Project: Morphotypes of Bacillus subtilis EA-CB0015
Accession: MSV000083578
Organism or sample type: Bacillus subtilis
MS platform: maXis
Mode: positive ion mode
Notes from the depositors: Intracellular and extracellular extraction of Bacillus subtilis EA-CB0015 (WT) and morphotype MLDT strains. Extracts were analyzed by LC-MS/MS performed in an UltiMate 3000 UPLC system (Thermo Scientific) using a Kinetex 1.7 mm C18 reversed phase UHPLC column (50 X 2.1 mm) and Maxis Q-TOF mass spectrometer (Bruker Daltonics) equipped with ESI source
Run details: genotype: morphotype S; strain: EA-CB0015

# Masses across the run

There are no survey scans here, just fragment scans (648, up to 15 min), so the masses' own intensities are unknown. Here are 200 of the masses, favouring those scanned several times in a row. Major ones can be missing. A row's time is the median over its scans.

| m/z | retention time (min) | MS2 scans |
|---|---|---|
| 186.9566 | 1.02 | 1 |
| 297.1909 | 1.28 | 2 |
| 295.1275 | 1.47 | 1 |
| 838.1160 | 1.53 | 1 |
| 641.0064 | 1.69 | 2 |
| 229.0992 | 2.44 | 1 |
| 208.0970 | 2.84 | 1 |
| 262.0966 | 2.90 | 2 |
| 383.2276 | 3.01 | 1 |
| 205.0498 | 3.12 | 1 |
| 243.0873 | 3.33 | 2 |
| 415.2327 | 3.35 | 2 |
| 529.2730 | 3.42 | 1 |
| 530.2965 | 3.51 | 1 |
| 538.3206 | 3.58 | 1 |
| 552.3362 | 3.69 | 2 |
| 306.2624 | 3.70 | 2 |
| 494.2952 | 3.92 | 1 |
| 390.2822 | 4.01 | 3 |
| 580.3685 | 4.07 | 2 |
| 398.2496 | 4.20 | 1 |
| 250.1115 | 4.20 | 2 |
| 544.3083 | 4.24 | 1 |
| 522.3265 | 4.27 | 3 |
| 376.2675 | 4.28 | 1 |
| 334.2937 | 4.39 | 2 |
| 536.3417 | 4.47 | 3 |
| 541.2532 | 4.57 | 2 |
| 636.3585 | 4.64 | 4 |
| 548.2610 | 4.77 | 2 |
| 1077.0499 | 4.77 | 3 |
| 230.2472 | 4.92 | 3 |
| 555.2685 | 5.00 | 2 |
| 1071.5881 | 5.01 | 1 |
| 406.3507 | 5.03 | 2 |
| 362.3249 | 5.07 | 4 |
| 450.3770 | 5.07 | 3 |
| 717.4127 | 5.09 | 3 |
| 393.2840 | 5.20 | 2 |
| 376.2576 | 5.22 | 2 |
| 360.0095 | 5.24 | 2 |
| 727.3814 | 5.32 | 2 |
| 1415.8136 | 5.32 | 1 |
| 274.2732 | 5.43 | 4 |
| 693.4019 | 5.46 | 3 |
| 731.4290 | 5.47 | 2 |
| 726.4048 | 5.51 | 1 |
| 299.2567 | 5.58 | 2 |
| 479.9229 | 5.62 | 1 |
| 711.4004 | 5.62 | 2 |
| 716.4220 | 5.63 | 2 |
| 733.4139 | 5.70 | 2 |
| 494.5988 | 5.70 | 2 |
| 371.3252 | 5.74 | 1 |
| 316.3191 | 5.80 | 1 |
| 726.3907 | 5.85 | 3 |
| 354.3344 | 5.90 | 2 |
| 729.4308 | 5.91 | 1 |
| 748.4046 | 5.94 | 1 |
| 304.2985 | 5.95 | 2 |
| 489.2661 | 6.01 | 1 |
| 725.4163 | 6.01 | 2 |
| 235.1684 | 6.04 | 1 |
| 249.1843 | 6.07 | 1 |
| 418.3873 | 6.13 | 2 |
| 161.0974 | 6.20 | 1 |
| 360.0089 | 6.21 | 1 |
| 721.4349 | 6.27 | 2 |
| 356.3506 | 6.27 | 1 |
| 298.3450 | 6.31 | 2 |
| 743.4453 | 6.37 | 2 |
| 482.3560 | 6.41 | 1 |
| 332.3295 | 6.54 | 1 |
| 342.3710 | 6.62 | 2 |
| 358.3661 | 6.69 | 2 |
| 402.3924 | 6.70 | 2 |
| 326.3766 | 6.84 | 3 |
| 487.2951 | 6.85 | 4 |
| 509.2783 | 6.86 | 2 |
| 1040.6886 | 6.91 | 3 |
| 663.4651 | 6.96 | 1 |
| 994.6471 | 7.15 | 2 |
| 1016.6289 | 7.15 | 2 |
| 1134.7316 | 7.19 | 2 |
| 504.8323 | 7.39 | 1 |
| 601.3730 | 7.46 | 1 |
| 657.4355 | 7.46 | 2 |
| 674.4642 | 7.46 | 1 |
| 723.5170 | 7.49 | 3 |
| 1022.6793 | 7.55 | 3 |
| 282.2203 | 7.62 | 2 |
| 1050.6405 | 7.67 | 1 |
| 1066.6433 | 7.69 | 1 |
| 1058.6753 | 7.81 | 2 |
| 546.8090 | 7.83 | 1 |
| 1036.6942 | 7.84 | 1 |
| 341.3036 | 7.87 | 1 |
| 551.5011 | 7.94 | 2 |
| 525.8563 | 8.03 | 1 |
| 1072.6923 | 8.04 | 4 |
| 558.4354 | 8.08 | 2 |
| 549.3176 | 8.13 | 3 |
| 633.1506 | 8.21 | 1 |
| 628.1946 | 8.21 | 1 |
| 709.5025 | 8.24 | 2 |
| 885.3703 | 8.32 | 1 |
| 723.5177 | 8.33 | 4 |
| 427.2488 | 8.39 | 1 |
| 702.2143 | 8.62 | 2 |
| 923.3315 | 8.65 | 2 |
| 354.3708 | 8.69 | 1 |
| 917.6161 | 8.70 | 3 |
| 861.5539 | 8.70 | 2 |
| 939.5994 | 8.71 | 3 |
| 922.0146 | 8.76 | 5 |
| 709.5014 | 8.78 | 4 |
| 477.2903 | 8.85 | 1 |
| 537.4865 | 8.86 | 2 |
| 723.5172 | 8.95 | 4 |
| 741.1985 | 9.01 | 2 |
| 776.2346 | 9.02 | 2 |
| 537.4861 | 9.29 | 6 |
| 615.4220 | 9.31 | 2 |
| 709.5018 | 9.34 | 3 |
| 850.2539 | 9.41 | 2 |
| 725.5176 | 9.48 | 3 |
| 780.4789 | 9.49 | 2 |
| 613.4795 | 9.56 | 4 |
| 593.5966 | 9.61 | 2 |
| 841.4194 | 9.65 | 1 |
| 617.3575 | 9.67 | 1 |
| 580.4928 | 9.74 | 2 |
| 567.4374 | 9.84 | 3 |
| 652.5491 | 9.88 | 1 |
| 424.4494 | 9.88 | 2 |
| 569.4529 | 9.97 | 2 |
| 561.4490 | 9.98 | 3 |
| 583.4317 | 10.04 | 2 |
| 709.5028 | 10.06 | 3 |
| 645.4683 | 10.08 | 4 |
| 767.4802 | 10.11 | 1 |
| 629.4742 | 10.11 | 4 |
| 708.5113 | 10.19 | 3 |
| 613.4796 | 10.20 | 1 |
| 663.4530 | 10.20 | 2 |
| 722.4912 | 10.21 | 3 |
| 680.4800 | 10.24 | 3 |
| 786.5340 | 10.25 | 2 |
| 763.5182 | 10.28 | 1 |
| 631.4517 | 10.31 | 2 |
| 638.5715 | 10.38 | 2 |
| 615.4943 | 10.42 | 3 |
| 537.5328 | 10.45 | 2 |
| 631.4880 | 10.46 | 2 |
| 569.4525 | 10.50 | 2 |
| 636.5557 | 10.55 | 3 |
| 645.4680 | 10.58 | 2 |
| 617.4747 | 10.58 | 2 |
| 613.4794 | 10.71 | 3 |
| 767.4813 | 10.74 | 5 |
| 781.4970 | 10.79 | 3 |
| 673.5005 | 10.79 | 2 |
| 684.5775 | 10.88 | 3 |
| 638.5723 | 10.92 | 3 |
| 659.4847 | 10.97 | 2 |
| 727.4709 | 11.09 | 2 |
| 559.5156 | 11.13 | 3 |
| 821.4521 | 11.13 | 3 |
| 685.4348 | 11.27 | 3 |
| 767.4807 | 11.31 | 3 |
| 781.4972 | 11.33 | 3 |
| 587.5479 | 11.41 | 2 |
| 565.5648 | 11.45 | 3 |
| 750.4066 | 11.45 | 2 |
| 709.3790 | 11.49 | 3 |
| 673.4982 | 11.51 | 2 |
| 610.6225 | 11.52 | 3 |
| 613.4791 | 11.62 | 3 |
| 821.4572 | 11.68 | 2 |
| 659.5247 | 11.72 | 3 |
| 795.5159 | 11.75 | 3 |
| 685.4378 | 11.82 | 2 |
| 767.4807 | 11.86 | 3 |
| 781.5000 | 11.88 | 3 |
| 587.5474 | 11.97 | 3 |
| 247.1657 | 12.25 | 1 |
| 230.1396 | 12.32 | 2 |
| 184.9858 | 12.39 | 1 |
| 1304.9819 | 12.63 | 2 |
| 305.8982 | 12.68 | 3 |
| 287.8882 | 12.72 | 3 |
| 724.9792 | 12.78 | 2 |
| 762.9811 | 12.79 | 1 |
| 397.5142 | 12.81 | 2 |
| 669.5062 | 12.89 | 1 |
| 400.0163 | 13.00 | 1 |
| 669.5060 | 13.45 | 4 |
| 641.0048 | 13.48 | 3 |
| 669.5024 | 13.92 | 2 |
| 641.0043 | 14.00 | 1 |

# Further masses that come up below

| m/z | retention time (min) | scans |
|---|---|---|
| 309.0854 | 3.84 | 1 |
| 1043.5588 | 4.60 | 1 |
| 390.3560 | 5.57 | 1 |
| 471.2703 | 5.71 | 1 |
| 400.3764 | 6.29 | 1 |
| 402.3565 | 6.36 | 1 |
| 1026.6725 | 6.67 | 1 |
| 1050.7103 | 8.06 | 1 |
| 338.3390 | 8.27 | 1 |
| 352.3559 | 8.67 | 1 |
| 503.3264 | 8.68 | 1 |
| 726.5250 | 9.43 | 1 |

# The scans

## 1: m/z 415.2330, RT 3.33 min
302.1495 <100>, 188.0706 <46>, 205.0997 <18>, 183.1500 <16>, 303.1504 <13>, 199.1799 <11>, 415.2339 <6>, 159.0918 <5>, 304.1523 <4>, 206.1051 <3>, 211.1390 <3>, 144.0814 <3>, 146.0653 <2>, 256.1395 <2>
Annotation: Tentatively CCC(C)C(N)C(=O)N1CCCC1C(=O)NC(Cc1c[nH]c2ccccc12)C(=O)O or a related isomer (C22H30N4O4, [M+H]+). Estimated probability 0.52. Likely class: Carboxylic acids and derivatives.
Ranked candidates for C22H30N4O4 [M+H]+: 0.24 CCC(C)C(N)C(=O)N1CCCC1C(=O)NC(Cc1c[nH]c2ccccc12)C(=O)O; 0.16 CC(C)CC(N)C(=O)N1CCCC1C(=O)NC(Cc1c[nH]c2ccccc12)C(=O)O; 0.60 other
Fragment ions: m/z 415.2339 C22H31N4O4+ precursor; m/z 302.1495 C16H20N3O3+; m/z 199.1799 C11H23N2O+; m/z 188.0706 C11H10NO2+; m/z 183.1500 C10H19N2O+; m/z 159.0918 C10H11N2+

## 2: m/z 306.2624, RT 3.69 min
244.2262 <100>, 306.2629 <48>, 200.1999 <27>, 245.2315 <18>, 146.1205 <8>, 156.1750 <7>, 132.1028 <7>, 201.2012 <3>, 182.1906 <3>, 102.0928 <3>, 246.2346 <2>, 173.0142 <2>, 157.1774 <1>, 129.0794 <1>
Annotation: Tentatively 2-[2-[2-(2-hydroxyethoxy)ethyl-octylamino]ethoxy]ethanol, CCCCCCCCN(CCOCCO)CCOCCO (C16H35NO4, [M+H]+). Estimated probability 0.67.
Ranked candidates for C16H35NO4 [M+H]+: 0.67 2-[2-[2-(2-hydroxyethoxy)ethyl-octylamino]ethoxy]ethanol, CCCCCCCCN(CCOCCO)CCOCCO; 0.33 other
Fragment ions: m/z 306.2629 C16H36NO4+ precursor; m/z 244.2262 C14H30NO2+ (C2H6O2 lost); m/z 200.1999 C12H26NO+; m/z 156.1750 C10H22N+; m/z 132.1028 C6H14NO2+

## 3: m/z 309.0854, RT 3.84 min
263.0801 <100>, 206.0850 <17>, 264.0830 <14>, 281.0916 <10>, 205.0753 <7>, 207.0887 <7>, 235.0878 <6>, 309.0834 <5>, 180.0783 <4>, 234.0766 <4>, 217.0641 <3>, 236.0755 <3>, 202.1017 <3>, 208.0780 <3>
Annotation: Likely Flazin, O=C(O)c1cc2c([nH]c3ccccc32)c(-c2ccc(CO)o2)n1 (C17H12N2O4, [M+H]+). Estimated probability 0.79. Likely class: Harmala alkaloids.
Ranked candidates for C17H12N2O4 [M+H]+: 0.79 Flazin, O=C(O)c1cc2c([nH]c3ccccc32)c(-c2ccc(CO)o2)n1; 0.21 other
Fragment ions: m/z 281.0916 C16H13N2O3+ (CO lost); m/z 263.0801 C16H11N2O2+ (CH2O2 lost); m/z 235.0878 C15H11N2O+ (C2H2O3 lost); m/z 205.0753 C14H9N2+

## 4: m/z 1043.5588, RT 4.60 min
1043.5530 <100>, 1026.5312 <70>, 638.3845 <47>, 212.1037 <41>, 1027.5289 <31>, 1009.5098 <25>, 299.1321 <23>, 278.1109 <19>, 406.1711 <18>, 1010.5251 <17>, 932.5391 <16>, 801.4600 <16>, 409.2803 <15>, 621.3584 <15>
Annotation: Tentatively epichlicin, CCCCCCCCCCCC1CC(=O)NC(CC(N)=O)C(=O)NC(Cc2ccc(O)cc2)C(=O)NC(CC(N)=O)C(=O)NC(CCC(N)=O)C(=O)NC(CO)C(=O)NC(CC(N)=O)C(=O)N2CCCC2C(=O)N1 or a related isomer (C48H74N12O14, [M+H]+). Estimated probability 0.51.
Fragment ions: m/z 1043.5530 C48H75N12O14+ precursor; m/z 1027.5289 C47H71N12O14+ (CH4 lost); m/z 1026.5312 C48H72N11O14+ (NH3 lost); m/z 1009.5098 C47H69N12O13+; m/z 212.1037 C9H14N3O3+

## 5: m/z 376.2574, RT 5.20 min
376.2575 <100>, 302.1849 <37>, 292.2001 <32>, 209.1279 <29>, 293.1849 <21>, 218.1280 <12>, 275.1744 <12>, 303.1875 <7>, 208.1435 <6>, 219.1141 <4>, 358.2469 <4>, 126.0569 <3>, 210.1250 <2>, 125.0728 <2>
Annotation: Likely CC(C)(C)C(=O)Nc1cc(NC(=O)C(C)(C)C)cc(NC(=O)C(C)(C)C)c1 (C21H33N3O3, [M+H]+). Estimated probability 0.71. Likely class: Benzene and substituted derivatives.
Ranked candidates for C21H33N3O3 [M+H]+: 0.71 CC(C)(C)C(=O)Nc1cc(NC(=O)C(C)(C)C)cc(NC(=O)C(C)(C)C)c1; 0.29 other
Fragment ions: m/z 376.2575 C21H34N3O3+ precursor; m/z 358.2469 C21H32N3O2+ (H2O lost); m/z 302.1849 C17H24N3O2+ (C4H10O lost); m/z 293.1849 C16H25N2O3+ (C5H9N lost); m/z 292.2001 C16H26N3O2+ (C5H8O lost); m/z 275.1744 C16H23N2O2+; m/z 219.1141 C12H15N2O2+; m/z 218.1280 C12H16N3O+; m/z 210.1250 C10H16N3O2+; m/z 209.1279 C11H17N2O2+; m/z 208.1435 C11H18N3O+

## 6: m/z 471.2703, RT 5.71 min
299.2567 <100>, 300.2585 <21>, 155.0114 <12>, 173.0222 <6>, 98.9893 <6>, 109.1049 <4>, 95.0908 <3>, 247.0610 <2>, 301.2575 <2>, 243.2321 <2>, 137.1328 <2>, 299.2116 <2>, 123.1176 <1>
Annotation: Lipid LPG 15:0 (C21H43O9P, [M+H]+); chains and positions are not fixed. Estimated probability 0.96.
Fragment ions: m/z 299.2567 C18H35O3+; m/z 155.0114 C3H8O5P+

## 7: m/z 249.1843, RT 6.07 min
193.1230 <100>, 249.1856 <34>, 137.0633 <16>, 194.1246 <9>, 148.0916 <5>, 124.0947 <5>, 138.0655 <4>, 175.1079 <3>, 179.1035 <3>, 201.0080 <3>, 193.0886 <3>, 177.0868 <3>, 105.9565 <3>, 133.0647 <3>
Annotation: Tentatively 3',5'-Bis(tert-butyl)-4'-hydroxyacetophenone, CC(=O)c1cc(C(C)(C)C)c(O)c(C(C)(C)C)c1 (C16H24O2, [M+H]+). This scan alone may not settle the call. Estimated probability 0.62.
Ranked candidates for C16H24O2 [M+H]+: 0.62 3',5'-Bis(tert-butyl)-4'-hydroxyacetophenone, CC(=O)c1cc(C(C)(C)C)c(O)c(C(C)(C)C)c1; 0.38 other
Fragment ions: m/z 249.1856 C16H25O2+ precursor; m/z 193.1230 C12H17O2+ (C4H8 lost)

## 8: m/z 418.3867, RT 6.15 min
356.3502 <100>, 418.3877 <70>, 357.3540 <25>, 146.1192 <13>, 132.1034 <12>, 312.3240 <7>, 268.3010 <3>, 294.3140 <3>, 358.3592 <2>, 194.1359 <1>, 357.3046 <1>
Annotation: Tentatively CCCCCCCCCCCCCCCCN(CCOCCO)CCOCCO or a related isomer (C24H51NO4, [M+H]+). Estimated probability 0.68. Likely class: Organonitrogen compounds.
Fragment ions: m/z 418.3877 C24H52NO4+ precursor; m/z 356.3502 C22H46NO2+ (C2H6O2 lost); m/z 146.1192 C7H16NO2+; m/z 132.1034 C6H14NO2+

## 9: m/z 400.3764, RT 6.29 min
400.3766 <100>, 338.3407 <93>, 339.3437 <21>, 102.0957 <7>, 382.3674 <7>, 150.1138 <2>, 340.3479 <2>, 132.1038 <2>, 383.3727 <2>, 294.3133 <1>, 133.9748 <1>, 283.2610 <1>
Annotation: [M+H]+ of C24H49NO3; probably CCCCCCCCC=CCCCCCCCCN(CCO)CCOCCO or a near isomer. Estimated probability 0.71.
Fragment ions: m/z 400.3766 C24H50NO3+ precursor; m/z 382.3674 C24H48NO2+ (H2O lost); m/z 338.3407 C22H44NO+ (C2H6O2 lost)

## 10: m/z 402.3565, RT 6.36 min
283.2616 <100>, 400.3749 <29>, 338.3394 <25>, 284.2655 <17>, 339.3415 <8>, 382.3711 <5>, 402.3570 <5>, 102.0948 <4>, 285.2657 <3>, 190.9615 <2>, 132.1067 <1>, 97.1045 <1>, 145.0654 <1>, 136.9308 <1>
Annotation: Tentatively 2-hexadecanoyloxyethyl-bis(2-hydroxyethyl)-methylazanium, CCCCCCCCCCCCCCCC(=O)OCC[N+](C)(CCO)CCO or a related isomer (C23H48NO4, [M]+). This scan alone may not settle the call. Estimated probability 0.64.
Fragment ions: m/z 402.3570 C23H48NO4+ precursor; m/z 283.2616 C18H35O2+

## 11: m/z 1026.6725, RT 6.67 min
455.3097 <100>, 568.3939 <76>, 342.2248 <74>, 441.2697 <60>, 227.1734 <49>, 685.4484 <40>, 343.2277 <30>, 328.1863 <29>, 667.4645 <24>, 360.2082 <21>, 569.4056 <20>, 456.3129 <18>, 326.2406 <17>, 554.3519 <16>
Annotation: Tentatively CC(C)CCCCCCCC(O)CC(=O)NC(CCC(=O)O)C(=O)NC(CC(C)C)C(=O)NC(CC(C)C)C(=O)NC(C(=O)NC(CC(=O)O)C(=O)NC(CC(C)C)C(=O)NC(CC(C)C)C(=O)O)C(C)C or a related isomer (C51H91N7O14, [M+H]+). Estimated probability 0.51. Likely class: Carboxylic acids and derivatives.
Ranked candidates for C51H91N7O14 [M+H]+: 0.31 CC(C)CCCCCCCC(O)CC(=O)NC(CCC(=O)O)C(=O)NC(CC(C)C)C(=O)NC(CC(C)C)C(=O)NC(C(=O)NC(CC(=O)O)C(=O)NC(CC(C)C)C(=O)NC(CC(C)C)C(=O)O)C(C)C; 0.69 other
Fragment ions: m/z 326.2406 C12H32N5O5+

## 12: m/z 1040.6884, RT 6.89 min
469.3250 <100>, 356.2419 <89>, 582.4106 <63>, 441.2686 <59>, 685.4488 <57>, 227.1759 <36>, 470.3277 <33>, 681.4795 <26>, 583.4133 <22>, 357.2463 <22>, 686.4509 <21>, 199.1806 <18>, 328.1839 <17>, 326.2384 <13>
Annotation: Tentatively CC(C)CCCCCCCCC(O)CC(=O)NC(CCC(=O)O)C(=O)NC(CC(C)C)C(=O)NC(CC(C)C)C(=O)NC(C(=O)NC(CC(=O)O)C(=O)NC(CC(C)C)C(=O)NC(CC(C)C)C(=O)O)C(C)C or a related isomer (C52H93N7O14, [M+H]+). Estimated probability 0.51. Likely class: Carboxylic acids and derivatives.
Ranked candidates for C52H93N7O14 [M+H]+: 0.10 CC(C)CCCCCCCCC(O)CC(=O)NC(CCC(=O)O)C(=O)NC(CC(C)C)C(=O)NC(CC(C)C)C(=O)NC(C(=O)NC(CC(=O)O)C(=O)NC(CC(C)C)C(=O)NC(CC(C)C)C(=O)O)C(C)C; 0.08 Gageostatin A, CCC(C)CCCCCCCC(O)CC(=O)NC(CCC(=O)O)C(=O)NC(CC(C)C)C(=O)NC(CC(C)C)C(=O)NC(C(=O)NC(CC(=O)O)C(=O)NC(CC(C)C)C(=O)NC(CC(C)C)C(=O)O)C(C)C; 0.07 CCCCCCCCCCCC(O)CC(=O)NC(CCC(=O)O)C(=O)NC(CC(C)C)C(=O)NC(CC(C)C)C(=O)NC(C(=O)NC(CC(=O)O)C(=O)NC(CC(C)C)C(=O)NC(CC(C)C)C(=O)O)C(C)C; 0.75 other
Fragment ions: m/z 326.2384 C12H32N5O5+; m/z 227.1759 C12H23N2O2+; m/z 199.1806 C11H23N2O+

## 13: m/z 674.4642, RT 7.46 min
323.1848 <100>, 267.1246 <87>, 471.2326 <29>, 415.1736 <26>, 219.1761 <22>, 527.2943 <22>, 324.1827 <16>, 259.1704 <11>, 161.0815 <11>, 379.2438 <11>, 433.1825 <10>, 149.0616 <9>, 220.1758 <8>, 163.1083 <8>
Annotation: Likely CC(C)(C)c1cc(CCC(=O)OCC(CO)(CO)COC(=O)CCc2cc(C(C)(C)C)c(O)c(C(C)(C)C)c2)cc(C(C)(C)C)c1O (C39H60O8, [M+NH4]+). Estimated probability 0.74. Likely class: Benzene and substituted derivatives.
Ranked candidates for C39H60O8 [M+NH4]+: 0.74 CC(C)(C)c1cc(CCC(=O)OCC(CO)(CO)COC(=O)CCc2cc(C(C)(C)C)c(O)c(C(C)(C)C)c2)cc(C(C)(C)C)c1O; 0.26 other
Fragment ions: m/z 324.1827 C17H26NO5+; m/z 323.1848 C18H27O5+; m/z 267.1246 C14H19O5+; m/z 259.1704 C17H23O2+; m/z 219.1761 C15H23O+; m/z 161.0815 C7H13O4+

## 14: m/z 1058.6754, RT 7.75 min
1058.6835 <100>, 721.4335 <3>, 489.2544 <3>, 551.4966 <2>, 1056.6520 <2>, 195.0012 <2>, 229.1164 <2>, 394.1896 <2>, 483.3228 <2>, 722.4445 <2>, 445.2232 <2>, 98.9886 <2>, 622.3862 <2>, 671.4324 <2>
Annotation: Tentatively Surfactin C, CC(C)CCCCCCCCCC1CC(O)=NC(CCC(=O)O)C(O)=NC(CC(C)C)C(O)=NC(CC(C)C)C(O)=NC(C(C)C)C(O)=NC(CC(=O)O)C(O)=NC(CC(C)C)C(O)=NC(CC(C)C)C(=O)O1 or a related isomer (C53H93N7O13, [M+Na]+). Estimated probability 0.60. Likely class: Peptidomimetics. This scan alone may not settle the call.
Ranked candidates for C53H93N7O13 [M+Na]+: 0.31 Surfactin C, CC(C)CCCCCCCCCC1CC(O)=NC(CCC(=O)O)C(O)=NC(CC(C)C)C(O)=NC(CC(C)C)C(O)=NC(C(C)C)C(O)=NC(CC(=O)O)C(O)=NC(CC(C)C)C(O)=NC(CC(C)C)C(=O)O1; 0.69 other

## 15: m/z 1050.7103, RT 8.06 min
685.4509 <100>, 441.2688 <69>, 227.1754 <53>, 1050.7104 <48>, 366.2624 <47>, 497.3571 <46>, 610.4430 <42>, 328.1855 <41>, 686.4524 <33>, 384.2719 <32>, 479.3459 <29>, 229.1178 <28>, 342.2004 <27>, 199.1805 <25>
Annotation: [M+H]+ of C54H95N7O13: Surfactin D, CC(C)CCCCCCCCCCC1CC(=O)NC(CCC(=O)O)C(=O)NC(CC(C)C)C(=O)NC(CC(C)C)C(=O)NC(C(C)C)C(=O)NC(CC(=O)O)C(=O)NC(CC(C)C)C(=O)NC(CC(C)C)C(=O)O1, or an isomer much like it. Estimated probability 0.91. Likely class: Peptidomimetics.
Ranked candidates for C54H95N7O13 [M+H]+: 0.05 Surfactin D, CC(C)CCCCCCCCCCC1CC(=O)NC(CCC(=O)O)C(=O)NC(CC(C)C)C(=O)NC(CC(C)C)C(=O)NC(C(C)C)C(=O)NC(CC(=O)O)C(=O)NC(CC(C)C)C(=O)NC(CC(C)C)C(=O)O1; 0.04 CCCCCCCCCCCCCC1CC(=O)NC(CCC(=O)O)C(=O)NC(CC(C)C)C(=O)NC(CC(C)C)C(=O)NC(C(C)C)C(=O)NC(CC(=O)O)C(=O)NC(CC(C)C)C(=O)NC(CC(C)C)C(=O)O1 (in silico); 0.04 CCCC1NC(=O)C(CCC(=O)O)NC(=O)CC(CCCCCCCCCCCC(C)C)OC(=O)C(C(C)C)NC(=O)C(CC(C)C)NC(=O)C(CC(=O)O)NC(=O)C(CC(C)C)NC(=O)C(CC(C)C)NC1=O; 0.87 other
Fragment ions: m/z 1050.7104 C54H96N7O13+ precursor; m/z 229.1178 C10H17N2O4+; m/z 227.1754 C12H23N2O2+; m/z 199.1805 C11H23N2O+

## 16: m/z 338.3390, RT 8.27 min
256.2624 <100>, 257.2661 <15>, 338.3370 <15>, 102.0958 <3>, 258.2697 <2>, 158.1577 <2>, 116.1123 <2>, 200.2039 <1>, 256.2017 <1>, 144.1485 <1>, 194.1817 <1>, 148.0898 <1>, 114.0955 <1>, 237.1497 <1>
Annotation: Tentatively N-cyclohexylhexadecanamide, CCCCCCCCCCCCCCCC(=O)NC1CCCCC1 or a related isomer (C22H43NO, [M+H]+). This scan alone may not settle the call. Estimated probability 0.67.
Fragment ions: m/z 256.2624 C16H34NO+ (C6H10 lost)

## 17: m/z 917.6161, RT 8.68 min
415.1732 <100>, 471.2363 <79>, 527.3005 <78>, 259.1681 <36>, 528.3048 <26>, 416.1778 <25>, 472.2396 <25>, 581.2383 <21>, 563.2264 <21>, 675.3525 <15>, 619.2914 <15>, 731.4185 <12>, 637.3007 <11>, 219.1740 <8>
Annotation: Likely CC(C)(C)c1cc(CCC(=O)OCC(CO)(COC(=O)CCc2cc(C(C)(C)C)c(O)c(C(C)(C)C)c2)COC(=O)CCc2cc(C(C)(C)C)c(O)c(C(C)(C)C)c2)cc(C(C)(C)C)c1O (C56H84O10, [M+H]+). Estimated probability 0.72.
Ranked candidates for C56H84O10 [M+H]+: 0.72 CC(C)(C)c1cc(CCC(=O)OCC(CO)(COC(=O)CCc2cc(C(C)(C)C)c(O)c(C(C)(C)C)c2)COC(=O)CCc2cc(C(C)(C)C)c(O)c(C(C)(C)C)c2)cc(C(C)(C)C)c1O; 0.28 other
Fragment ions: m/z 731.4185 C44H59O9+; m/z 675.3525 C40H51O9+; m/z 637.3007 C36H45O10+; m/z 619.2914 C36H43O9+; m/z 581.2383 C32H37O10+; m/z 563.2264 C32H35O9+; m/z 527.3005 C31H43O7+; m/z 259.1681 C17H23O2+; m/z 219.1740 C15H23O+

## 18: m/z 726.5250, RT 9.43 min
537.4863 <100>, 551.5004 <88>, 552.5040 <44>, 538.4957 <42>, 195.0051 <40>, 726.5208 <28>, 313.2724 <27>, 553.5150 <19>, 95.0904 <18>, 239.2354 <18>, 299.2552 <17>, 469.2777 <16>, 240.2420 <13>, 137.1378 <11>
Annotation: PG 31:0, C37H73O10P, [M+NH4]+; phosphatidylglycerol (or its isomer BMP) by its class-specific fragments. Only the total of carbons and double bonds is known.
Fragment ions: m/z 537.4863 C34H65O4+; m/z 313.2724 C19H37O3+; m/z 195.0051 C5H8O6P+

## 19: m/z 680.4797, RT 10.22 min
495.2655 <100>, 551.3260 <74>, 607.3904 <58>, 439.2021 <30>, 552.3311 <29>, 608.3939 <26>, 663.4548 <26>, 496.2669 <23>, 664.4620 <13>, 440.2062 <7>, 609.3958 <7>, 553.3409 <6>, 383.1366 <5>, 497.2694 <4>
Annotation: Likely Tris(2,4-di-tert-butylphenyl)phosphate, CC(C)(C)c1ccc(OP(=O)(Oc2ccc(C(C)(C)C)cc2C(C)(C)C)Oc2ccc(C(C)(C)C)cc2C(C)(C)C)c(C(C)(C)C)c1 (C42H63O4P, [M+NH4]+). Estimated probability 0.85. Likely class: Organic phosphoric acids and derivatives.
Ranked candidates for C42H63O4P [M+NH4]+: 0.85 Tris(2,4-di-tert-butylphenyl)phosphate, CC(C)(C)c1ccc(OP(=O)(Oc2ccc(C(C)(C)C)cc2C(C)(C)C)Oc2ccc(C(C)(C)C)cc2C(C)(C)C)c(C(C)(C)C)c1; 0.15 other
Fragment ions: m/z 663.4548 C42H64O4P+ (NH3 lost); m/z 607.3904 C38H56O4P+ (C4H11N lost); m/z 553.3409 C34H50O4P+; m/z 551.3260 C34H48O4P+; m/z 495.2655 C30H40O4P+; m/z 439.2021 C26H32O4P+

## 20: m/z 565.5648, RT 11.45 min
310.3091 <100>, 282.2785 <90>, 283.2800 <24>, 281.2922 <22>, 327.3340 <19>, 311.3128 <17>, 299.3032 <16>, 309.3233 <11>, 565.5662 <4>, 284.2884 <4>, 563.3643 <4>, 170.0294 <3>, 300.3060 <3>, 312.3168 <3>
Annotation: [M+H]+ of C36H72N2O2; probably N-[2-(hexadecanoylamino)ethyl]octadecanamide, CCCCCCCCCCCCCCCCCC(=O)NCCNC(=O)CCCCCCCCCCCCCCC or a near isomer. This scan alone may not settle the call. Estimated probability 0.74.
Fragment ions: m/z 565.5662 C36H73N2O2+ precursor; m/z 310.3091 C20H40NO+; m/z 282.2785 C18H36NO+

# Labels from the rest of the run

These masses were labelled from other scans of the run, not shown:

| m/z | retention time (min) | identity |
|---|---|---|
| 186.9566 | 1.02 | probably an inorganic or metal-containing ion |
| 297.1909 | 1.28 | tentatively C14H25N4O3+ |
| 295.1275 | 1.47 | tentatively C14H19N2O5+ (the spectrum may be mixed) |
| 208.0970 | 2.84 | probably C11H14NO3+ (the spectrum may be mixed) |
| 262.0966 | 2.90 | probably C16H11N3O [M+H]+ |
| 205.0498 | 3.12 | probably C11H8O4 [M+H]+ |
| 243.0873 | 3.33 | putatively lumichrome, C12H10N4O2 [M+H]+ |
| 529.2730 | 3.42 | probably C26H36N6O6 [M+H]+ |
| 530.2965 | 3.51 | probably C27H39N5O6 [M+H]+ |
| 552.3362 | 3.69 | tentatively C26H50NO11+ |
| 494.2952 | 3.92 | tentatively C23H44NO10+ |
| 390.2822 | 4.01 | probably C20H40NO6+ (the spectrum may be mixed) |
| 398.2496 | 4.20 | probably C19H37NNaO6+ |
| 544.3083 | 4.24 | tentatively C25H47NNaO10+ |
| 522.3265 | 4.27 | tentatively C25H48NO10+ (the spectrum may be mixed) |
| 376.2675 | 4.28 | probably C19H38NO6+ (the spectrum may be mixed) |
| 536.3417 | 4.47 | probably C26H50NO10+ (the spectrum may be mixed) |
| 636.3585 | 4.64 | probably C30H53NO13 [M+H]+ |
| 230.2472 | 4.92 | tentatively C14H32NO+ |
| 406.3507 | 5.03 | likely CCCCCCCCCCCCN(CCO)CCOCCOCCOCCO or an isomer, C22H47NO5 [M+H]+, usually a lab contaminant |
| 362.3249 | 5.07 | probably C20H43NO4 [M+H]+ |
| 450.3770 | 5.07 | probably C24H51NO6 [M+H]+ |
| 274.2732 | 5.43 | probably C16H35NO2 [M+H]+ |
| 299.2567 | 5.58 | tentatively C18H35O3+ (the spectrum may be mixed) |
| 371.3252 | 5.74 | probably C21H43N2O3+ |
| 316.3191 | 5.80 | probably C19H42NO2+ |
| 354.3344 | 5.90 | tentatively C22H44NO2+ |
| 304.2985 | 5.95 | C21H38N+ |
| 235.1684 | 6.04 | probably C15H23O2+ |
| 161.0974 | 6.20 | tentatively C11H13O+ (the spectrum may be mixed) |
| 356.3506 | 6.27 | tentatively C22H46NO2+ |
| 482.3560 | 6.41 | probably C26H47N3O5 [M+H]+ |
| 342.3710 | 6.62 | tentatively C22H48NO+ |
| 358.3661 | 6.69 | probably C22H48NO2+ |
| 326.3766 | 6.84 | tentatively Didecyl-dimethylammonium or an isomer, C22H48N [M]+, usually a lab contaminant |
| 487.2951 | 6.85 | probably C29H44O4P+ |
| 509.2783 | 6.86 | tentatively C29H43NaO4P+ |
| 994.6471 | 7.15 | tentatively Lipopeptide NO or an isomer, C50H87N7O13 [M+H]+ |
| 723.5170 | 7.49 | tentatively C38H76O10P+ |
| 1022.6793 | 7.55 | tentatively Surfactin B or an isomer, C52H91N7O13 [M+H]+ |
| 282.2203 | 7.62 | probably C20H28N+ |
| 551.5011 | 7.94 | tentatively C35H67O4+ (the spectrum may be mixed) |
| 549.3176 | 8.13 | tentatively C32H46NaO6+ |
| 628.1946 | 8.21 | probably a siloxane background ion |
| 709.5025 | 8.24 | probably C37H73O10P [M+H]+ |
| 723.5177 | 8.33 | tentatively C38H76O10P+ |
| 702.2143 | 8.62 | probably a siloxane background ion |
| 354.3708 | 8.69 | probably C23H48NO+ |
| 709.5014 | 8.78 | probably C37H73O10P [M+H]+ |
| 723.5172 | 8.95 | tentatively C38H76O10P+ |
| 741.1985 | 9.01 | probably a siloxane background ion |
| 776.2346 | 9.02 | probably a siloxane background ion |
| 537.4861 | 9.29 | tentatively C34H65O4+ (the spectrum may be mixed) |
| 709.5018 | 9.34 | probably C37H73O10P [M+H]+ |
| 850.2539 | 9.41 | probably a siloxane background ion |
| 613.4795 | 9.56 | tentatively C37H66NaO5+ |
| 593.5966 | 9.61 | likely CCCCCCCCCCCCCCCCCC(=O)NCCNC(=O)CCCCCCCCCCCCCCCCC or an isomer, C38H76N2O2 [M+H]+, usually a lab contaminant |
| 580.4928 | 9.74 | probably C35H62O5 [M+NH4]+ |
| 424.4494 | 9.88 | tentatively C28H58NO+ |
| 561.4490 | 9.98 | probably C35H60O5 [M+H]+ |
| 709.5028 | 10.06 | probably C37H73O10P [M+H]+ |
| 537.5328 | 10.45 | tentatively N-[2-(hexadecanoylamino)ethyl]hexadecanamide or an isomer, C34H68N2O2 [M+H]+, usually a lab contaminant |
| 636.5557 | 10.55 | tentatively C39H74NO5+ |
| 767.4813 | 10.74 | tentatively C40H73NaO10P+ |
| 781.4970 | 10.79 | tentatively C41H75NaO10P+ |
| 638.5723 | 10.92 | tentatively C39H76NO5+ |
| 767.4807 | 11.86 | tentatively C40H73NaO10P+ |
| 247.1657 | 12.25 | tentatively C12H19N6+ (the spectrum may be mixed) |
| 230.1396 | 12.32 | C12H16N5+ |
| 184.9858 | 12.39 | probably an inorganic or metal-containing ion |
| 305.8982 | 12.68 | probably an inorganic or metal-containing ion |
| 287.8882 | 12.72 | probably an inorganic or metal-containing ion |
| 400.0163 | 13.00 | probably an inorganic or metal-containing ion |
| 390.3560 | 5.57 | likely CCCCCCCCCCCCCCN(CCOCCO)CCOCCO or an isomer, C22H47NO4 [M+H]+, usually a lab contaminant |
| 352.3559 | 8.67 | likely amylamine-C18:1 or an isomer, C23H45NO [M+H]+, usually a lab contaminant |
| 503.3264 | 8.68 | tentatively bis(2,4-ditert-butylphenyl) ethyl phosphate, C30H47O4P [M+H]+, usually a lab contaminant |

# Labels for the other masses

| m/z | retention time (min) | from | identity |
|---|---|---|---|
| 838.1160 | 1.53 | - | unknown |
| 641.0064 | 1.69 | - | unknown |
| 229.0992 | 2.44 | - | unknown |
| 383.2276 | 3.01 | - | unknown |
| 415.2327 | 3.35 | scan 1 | tentatively CCC(C)C(N)C(=O)N1CCCC1C(=O)NC(Cc1c[nH]c2ccccc12)C(=O)O or an isomer, C22H30N4O4 [M+H]+ |
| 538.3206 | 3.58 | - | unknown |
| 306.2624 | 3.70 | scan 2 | tentatively 2-[2-[2-(2-hydroxyethoxy)ethyl-octylamino]ethoxy]ethanol, C16H35NO4 [M+H]+, usually a lab contaminant |
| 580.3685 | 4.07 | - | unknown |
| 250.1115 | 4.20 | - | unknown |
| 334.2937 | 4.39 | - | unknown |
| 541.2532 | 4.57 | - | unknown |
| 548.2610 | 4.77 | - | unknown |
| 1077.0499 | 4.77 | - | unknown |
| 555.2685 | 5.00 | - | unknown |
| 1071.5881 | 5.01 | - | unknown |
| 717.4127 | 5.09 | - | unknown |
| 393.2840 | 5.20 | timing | probably [M+NH4]+ of the molecule that gives 376.2576 (C21H33N3O3), usually a lab contaminant |
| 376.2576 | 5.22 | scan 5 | likely CC(C)(C)C(=O)Nc1cc(NC(=O)C(C)(C)C)cc(NC(=O)C(C)(C)C)c1, C21H33N3O3 [M+H]+, usually a lab contaminant |
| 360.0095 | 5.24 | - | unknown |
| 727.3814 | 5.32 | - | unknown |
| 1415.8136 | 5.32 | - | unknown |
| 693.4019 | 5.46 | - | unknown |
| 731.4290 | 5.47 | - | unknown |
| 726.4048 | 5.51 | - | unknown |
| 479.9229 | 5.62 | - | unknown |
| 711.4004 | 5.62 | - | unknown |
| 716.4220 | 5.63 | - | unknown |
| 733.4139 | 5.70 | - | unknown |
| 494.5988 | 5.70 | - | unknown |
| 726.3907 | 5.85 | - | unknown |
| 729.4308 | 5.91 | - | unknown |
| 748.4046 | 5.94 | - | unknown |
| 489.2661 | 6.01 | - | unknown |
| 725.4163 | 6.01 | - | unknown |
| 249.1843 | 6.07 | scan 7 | tentatively 3',5'-Bis(tert-butyl)-4'-hydroxyacetophenone, C16H24O2 [M+H]+, usually a lab contaminant |
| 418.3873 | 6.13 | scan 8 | tentatively CCCCCCCCCCCCCCCCN(CCOCCO)CCOCCO or an isomer, C24H51NO4 [M+H]+, usually a lab contaminant |
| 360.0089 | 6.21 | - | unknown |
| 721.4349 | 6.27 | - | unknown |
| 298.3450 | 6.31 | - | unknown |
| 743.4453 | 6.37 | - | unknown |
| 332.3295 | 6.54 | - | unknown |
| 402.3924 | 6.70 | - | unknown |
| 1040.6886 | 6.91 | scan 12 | tentatively CC(C)CCCCCCCCC(O)CC(=O)NC(CCC(=O)O)C(=O)NC(CC(C)C)C(=O)NC(CC(C)C)C(=O)NC(C(=O)NC(CC(=O)O)C(=O)NC(CC(C)C)C(=O)NC(CC(C)C)C(=O)O)C(C)C or an isomer, C52H93N7O14 [M+H]+ |
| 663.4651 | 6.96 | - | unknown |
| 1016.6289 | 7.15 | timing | probably [M+Na]+ of the molecule that gives 994.6471 (tentatively Lipopeptide NO or an isomer) |
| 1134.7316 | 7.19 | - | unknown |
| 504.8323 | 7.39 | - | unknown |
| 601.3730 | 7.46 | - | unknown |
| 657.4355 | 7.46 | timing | probably [M+H]+ of the molecule that gives 674.4642 (C39H60O8), usually a lab contaminant |
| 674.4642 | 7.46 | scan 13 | likely CC(C)(C)c1cc(CCC(=O)OCC(CO)(CO)COC(=O)CCc2cc(C(C)(C)C)c(O)c(C(C)(C)C)c2)cc(C(C)(C)C)c1O, C39H60O8 [M+NH4]+, usually a lab contaminant |
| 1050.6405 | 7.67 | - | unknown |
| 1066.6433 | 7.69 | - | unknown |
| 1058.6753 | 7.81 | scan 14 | tentatively Surfactin C or an isomer, C53H93N7O13 [M+Na]+ |
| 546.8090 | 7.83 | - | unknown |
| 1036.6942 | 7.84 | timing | probably [M+H]+ of the molecule that gives 1058.6753 (tentatively Surfactin C or an isomer) |
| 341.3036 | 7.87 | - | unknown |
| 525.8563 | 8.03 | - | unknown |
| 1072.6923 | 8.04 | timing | probably [M+Na]+ of the molecule that gives 1050.7103 (Surfactin D or an isomer) |
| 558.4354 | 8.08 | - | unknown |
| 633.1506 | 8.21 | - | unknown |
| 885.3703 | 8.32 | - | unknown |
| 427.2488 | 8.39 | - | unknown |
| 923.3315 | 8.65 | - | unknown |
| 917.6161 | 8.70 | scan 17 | likely CC(C)(C)c1cc(CCC(=O)OCC(CO)(COC(=O)CCc2cc(C(C)(C)C)c(O)c(C(C)(C)C)c2)COC(=O)CCc2cc(C(C)(C)C)c(O)c(C(C)(C)C)c2)cc(C(C)(C)C)c1O, C56H84O10 [M+H]+, usually a lab contaminant |
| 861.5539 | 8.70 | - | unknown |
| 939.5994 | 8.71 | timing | probably [M+Na]+ of the molecule that gives 917.6161 (C56H84O10), usually a lab contaminant |
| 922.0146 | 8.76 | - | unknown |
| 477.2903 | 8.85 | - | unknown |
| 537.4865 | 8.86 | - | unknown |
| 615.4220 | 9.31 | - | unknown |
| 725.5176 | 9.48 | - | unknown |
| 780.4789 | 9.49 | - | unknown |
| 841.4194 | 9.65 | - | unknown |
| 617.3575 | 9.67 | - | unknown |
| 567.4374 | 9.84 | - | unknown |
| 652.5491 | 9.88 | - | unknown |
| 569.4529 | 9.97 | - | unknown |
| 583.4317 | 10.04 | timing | probably [M+Na]+ of the molecule that gives 561.4490 (C35H60O5) |
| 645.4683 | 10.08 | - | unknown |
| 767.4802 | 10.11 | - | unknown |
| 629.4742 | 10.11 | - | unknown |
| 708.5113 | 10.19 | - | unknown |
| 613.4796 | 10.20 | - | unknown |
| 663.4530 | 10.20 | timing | probably [M+H]+ of the molecule that gives 680.4800 (likely Tris(2,4-di-tert-butylphenyl)phosphate), usually a lab contaminant |
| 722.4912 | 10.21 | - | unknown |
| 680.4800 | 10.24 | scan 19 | likely Tris(2,4-di-tert-butylphenyl)phosphate, C42H63O4P [M+NH4]+, usually a lab contaminant |
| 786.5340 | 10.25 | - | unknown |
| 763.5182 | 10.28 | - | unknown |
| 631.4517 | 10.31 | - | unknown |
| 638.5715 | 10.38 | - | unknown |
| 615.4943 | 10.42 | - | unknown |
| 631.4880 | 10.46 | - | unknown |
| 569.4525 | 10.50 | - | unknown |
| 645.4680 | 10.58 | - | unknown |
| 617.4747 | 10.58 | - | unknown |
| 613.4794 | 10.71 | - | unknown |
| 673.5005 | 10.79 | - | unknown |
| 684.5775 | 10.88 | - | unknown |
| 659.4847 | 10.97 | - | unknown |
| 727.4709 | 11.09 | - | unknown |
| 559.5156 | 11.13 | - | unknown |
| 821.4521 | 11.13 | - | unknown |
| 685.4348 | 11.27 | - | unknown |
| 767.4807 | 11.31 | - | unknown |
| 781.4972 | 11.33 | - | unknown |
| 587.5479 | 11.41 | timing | probably [M+Na]+ of the molecule that gives 565.5648 (likely N-[2-(hexadecanoylamino)ethyl]octadecanamide or an isomer), usually a lab contaminant |
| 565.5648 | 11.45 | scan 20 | likely N-[2-(hexadecanoylamino)ethyl]octadecanamide or an isomer, C36H72N2O2 [M+H]+, usually a lab contaminant |
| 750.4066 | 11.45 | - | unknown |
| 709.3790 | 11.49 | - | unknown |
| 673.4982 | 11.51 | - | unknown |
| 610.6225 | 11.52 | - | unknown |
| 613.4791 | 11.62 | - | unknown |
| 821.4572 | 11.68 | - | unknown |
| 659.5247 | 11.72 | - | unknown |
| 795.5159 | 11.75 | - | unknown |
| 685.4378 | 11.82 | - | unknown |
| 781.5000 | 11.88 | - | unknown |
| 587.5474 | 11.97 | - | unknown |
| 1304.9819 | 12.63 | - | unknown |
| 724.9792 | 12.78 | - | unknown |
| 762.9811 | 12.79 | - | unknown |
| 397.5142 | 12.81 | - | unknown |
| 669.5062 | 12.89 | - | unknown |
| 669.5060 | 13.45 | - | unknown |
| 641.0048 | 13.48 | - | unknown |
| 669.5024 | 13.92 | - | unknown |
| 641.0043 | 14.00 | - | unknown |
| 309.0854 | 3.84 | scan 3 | likely Flazin, C17H12N2O4 [M+H]+ |
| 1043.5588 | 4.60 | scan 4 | tentatively epichlicin or an isomer, C48H74N12O14 [M+H]+ |
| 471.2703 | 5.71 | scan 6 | LPG 15:0, C21H43O9P [M+H]+ |
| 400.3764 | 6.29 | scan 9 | likely CCCCCCCCC=CCCCCCCCCN(CCO)CCOCCO or an isomer, C24H49NO3 [M+H]+, usually a lab contaminant |
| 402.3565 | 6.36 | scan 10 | tentatively 2-hexadecanoyloxyethyl-bis(2-hydroxyethyl)-methylazanium or an isomer, C23H48NO4 [M]+, usually a lab contaminant |
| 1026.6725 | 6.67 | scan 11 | tentatively CC(C)CCCCCCCC(O)CC(=O)NC(CCC(=O)O)C(=O)NC(CC(C)C)C(=O)NC(CC(C)C)C(=O)NC(C(=O)NC(CC(=O)O)C(=O)NC(CC(C)C)C(=O)NC(CC(C)C)C(=O)O)C(C)C or an isomer, C51H91N7O14 [M+H]+ |
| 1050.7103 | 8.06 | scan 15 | Surfactin D or an isomer, C54H95N7O13 [M+H]+ |
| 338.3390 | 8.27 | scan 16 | tentatively N-cyclohexylhexadecanamide or an isomer, C22H43NO [M+H]+, usually a lab contaminant |
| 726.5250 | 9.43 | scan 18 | PG 31:0 or its isomer BMP, C37H73O10P [M+NH4]+ |

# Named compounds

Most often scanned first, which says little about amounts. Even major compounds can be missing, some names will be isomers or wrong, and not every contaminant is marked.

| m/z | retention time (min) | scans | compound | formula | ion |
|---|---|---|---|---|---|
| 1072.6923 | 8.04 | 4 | Surfactin D or an isomer | C54H95N7O13 | probably [M+Na]+ |
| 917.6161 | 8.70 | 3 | likely CC(C)(C)c1cc(CCC(=O)OCC(CO)(COC(=O)CCc2cc(C(C)(C)C)c(O)c(C(C)(C)C)c2)COC(=O)CCc2cc(C(C)(C)C)c(O)c(C(C)(C)C)c2)cc(C(C)(C)C)c1O, usually a lab contaminant | C56H84O10 | [M+H]+ |
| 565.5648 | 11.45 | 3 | likely N-[2-(hexadecanoylamino)ethyl]octadecanamide or an isomer, usually a lab contaminant | C36H72N2O2 | [M+H]+ |
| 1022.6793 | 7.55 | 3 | tentatively Surfactin B or an isomer | C52H91N7O13 | [M+H]+ |
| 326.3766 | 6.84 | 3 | tentatively Didecyl-dimethylammonium or an isomer, usually a lab contaminant | C22H48N | [M]+ |
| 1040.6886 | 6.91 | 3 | tentatively CC(C)CCCCCCCCC(O)CC(=O)NC(CCC(=O)O)C(=O)NC(CC(C)C)C(=O)NC(CC(C)C)C(=O)NC(C(=O)NC(CC(=O)O)C(=O)NC(CC(C)C)C(=O)NC(CC(C)C)C(=O)O)C(C)C or an isomer | C52H93N7O14 | [M+H]+ |
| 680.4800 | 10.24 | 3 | likely Tris(2,4-di-tert-butylphenyl)phosphate, usually a lab contaminant | C42H63O4P | [M+NH4]+ |
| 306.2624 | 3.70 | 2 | tentatively 2-[2-[2-(2-hydroxyethoxy)ethyl-octylamino]ethoxy]ethanol, usually a lab contaminant | C16H35NO4 | [M+H]+ |
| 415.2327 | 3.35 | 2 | tentatively CCC(C)C(N)C(=O)N1CCCC1C(=O)NC(Cc1c[nH]c2ccccc12)C(=O)O or an isomer | C22H30N4O4 | [M+H]+ |
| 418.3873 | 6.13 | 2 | tentatively CCCCCCCCCCCCCCCCN(CCOCCO)CCOCCO or an isomer, usually a lab contaminant | C24H51NO4 | [M+H]+ |
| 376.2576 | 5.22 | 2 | likely CC(C)(C)C(=O)Nc1cc(NC(=O)C(C)(C)C)cc(NC(=O)C(C)(C)C)c1, usually a lab contaminant | C21H33N3O3 | [M+H]+ |
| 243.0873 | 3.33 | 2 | putatively lumichrome | C12H10N4O2 | [M+H]+ |
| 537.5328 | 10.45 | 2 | tentatively N-[2-(hexadecanoylamino)ethyl]hexadecanamide or an isomer, usually a lab contaminant | C34H68N2O2 | [M+H]+ |
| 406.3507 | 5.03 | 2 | likely CCCCCCCCCCCCN(CCO)CCOCCOCCOCCO or an isomer, usually a lab contaminant | C22H47NO5 | [M+H]+ |
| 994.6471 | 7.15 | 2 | tentatively Lipopeptide NO or an isomer | C50H87N7O13 | [M+H]+ |
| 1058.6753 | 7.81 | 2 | tentatively Surfactin C or an isomer | C53H93N7O13 | [M+Na]+ |
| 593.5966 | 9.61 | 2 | likely CCCCCCCCCCCCCCCCCC(=O)NCCNC(=O)CCCCCCCCCCCCCCCCC or an isomer, usually a lab contaminant | C38H76N2O2 | [M+H]+ |
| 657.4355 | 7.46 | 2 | likely CC(C)(C)c1cc(CCC(=O)OCC(CO)(CO)COC(=O)CCc2cc(C(C)(C)C)c(O)c(C(C)(C)C)c2)cc(C(C)(C)C)c1O, usually a lab contaminant | C39H60O8 | probably [M+H]+ |
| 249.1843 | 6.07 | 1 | tentatively 3',5'-Bis(tert-butyl)-4'-hydroxyacetophenone, usually a lab contaminant | C16H24O2 | [M+H]+ |
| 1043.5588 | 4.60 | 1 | tentatively epichlicin or an isomer | C48H74N12O14 | [M+H]+ |
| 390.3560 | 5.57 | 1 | likely CCCCCCCCCCCCCCN(CCOCCO)CCOCCO or an isomer, usually a lab contaminant | C22H47NO4 | [M+H]+ |
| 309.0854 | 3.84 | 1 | likely Flazin | C17H12N2O4 | [M+H]+ |
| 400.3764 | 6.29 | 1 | likely CCCCCCCCC=CCCCCCCCCN(CCO)CCOCCO or an isomer, usually a lab contaminant | C24H49NO3 | [M+H]+ |
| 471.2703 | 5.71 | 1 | LPG 15:0 | C21H43O9P | [M+H]+ |
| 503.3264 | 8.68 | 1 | tentatively bis(2,4-ditert-butylphenyl) ethyl phosphate, usually a lab contaminant | C30H47O4P | [M+H]+ |
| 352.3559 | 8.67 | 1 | likely amylamine-C18:1 or an isomer, usually a lab contaminant | C23H45NO | [M+H]+ |
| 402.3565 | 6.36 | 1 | tentatively 2-hexadecanoyloxyethyl-bis(2-hydroxyethyl)-methylazanium or an isomer, usually a lab contaminant | C23H48NO4 | [M]+ |
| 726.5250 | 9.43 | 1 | PG 31:0 or its isomer BMP | C37H73O10P | [M+NH4]+ |
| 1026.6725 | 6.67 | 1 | tentatively CC(C)CCCCCCCC(O)CC(=O)NC(CCC(=O)O)C(=O)NC(CC(C)C)C(=O)NC(CC(C)C)C(=O)NC(C(=O)NC(CC(=O)O)C(=O)NC(CC(C)C)C(=O)NC(CC(C)C)C(=O)O)C(C)C or an isomer | C51H91N7O14 | [M+H]+ |
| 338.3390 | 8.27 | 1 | tentatively N-cyclohexylhexadecanamide or an isomer, usually a lab contaminant | C22H43NO | [M+H]+ |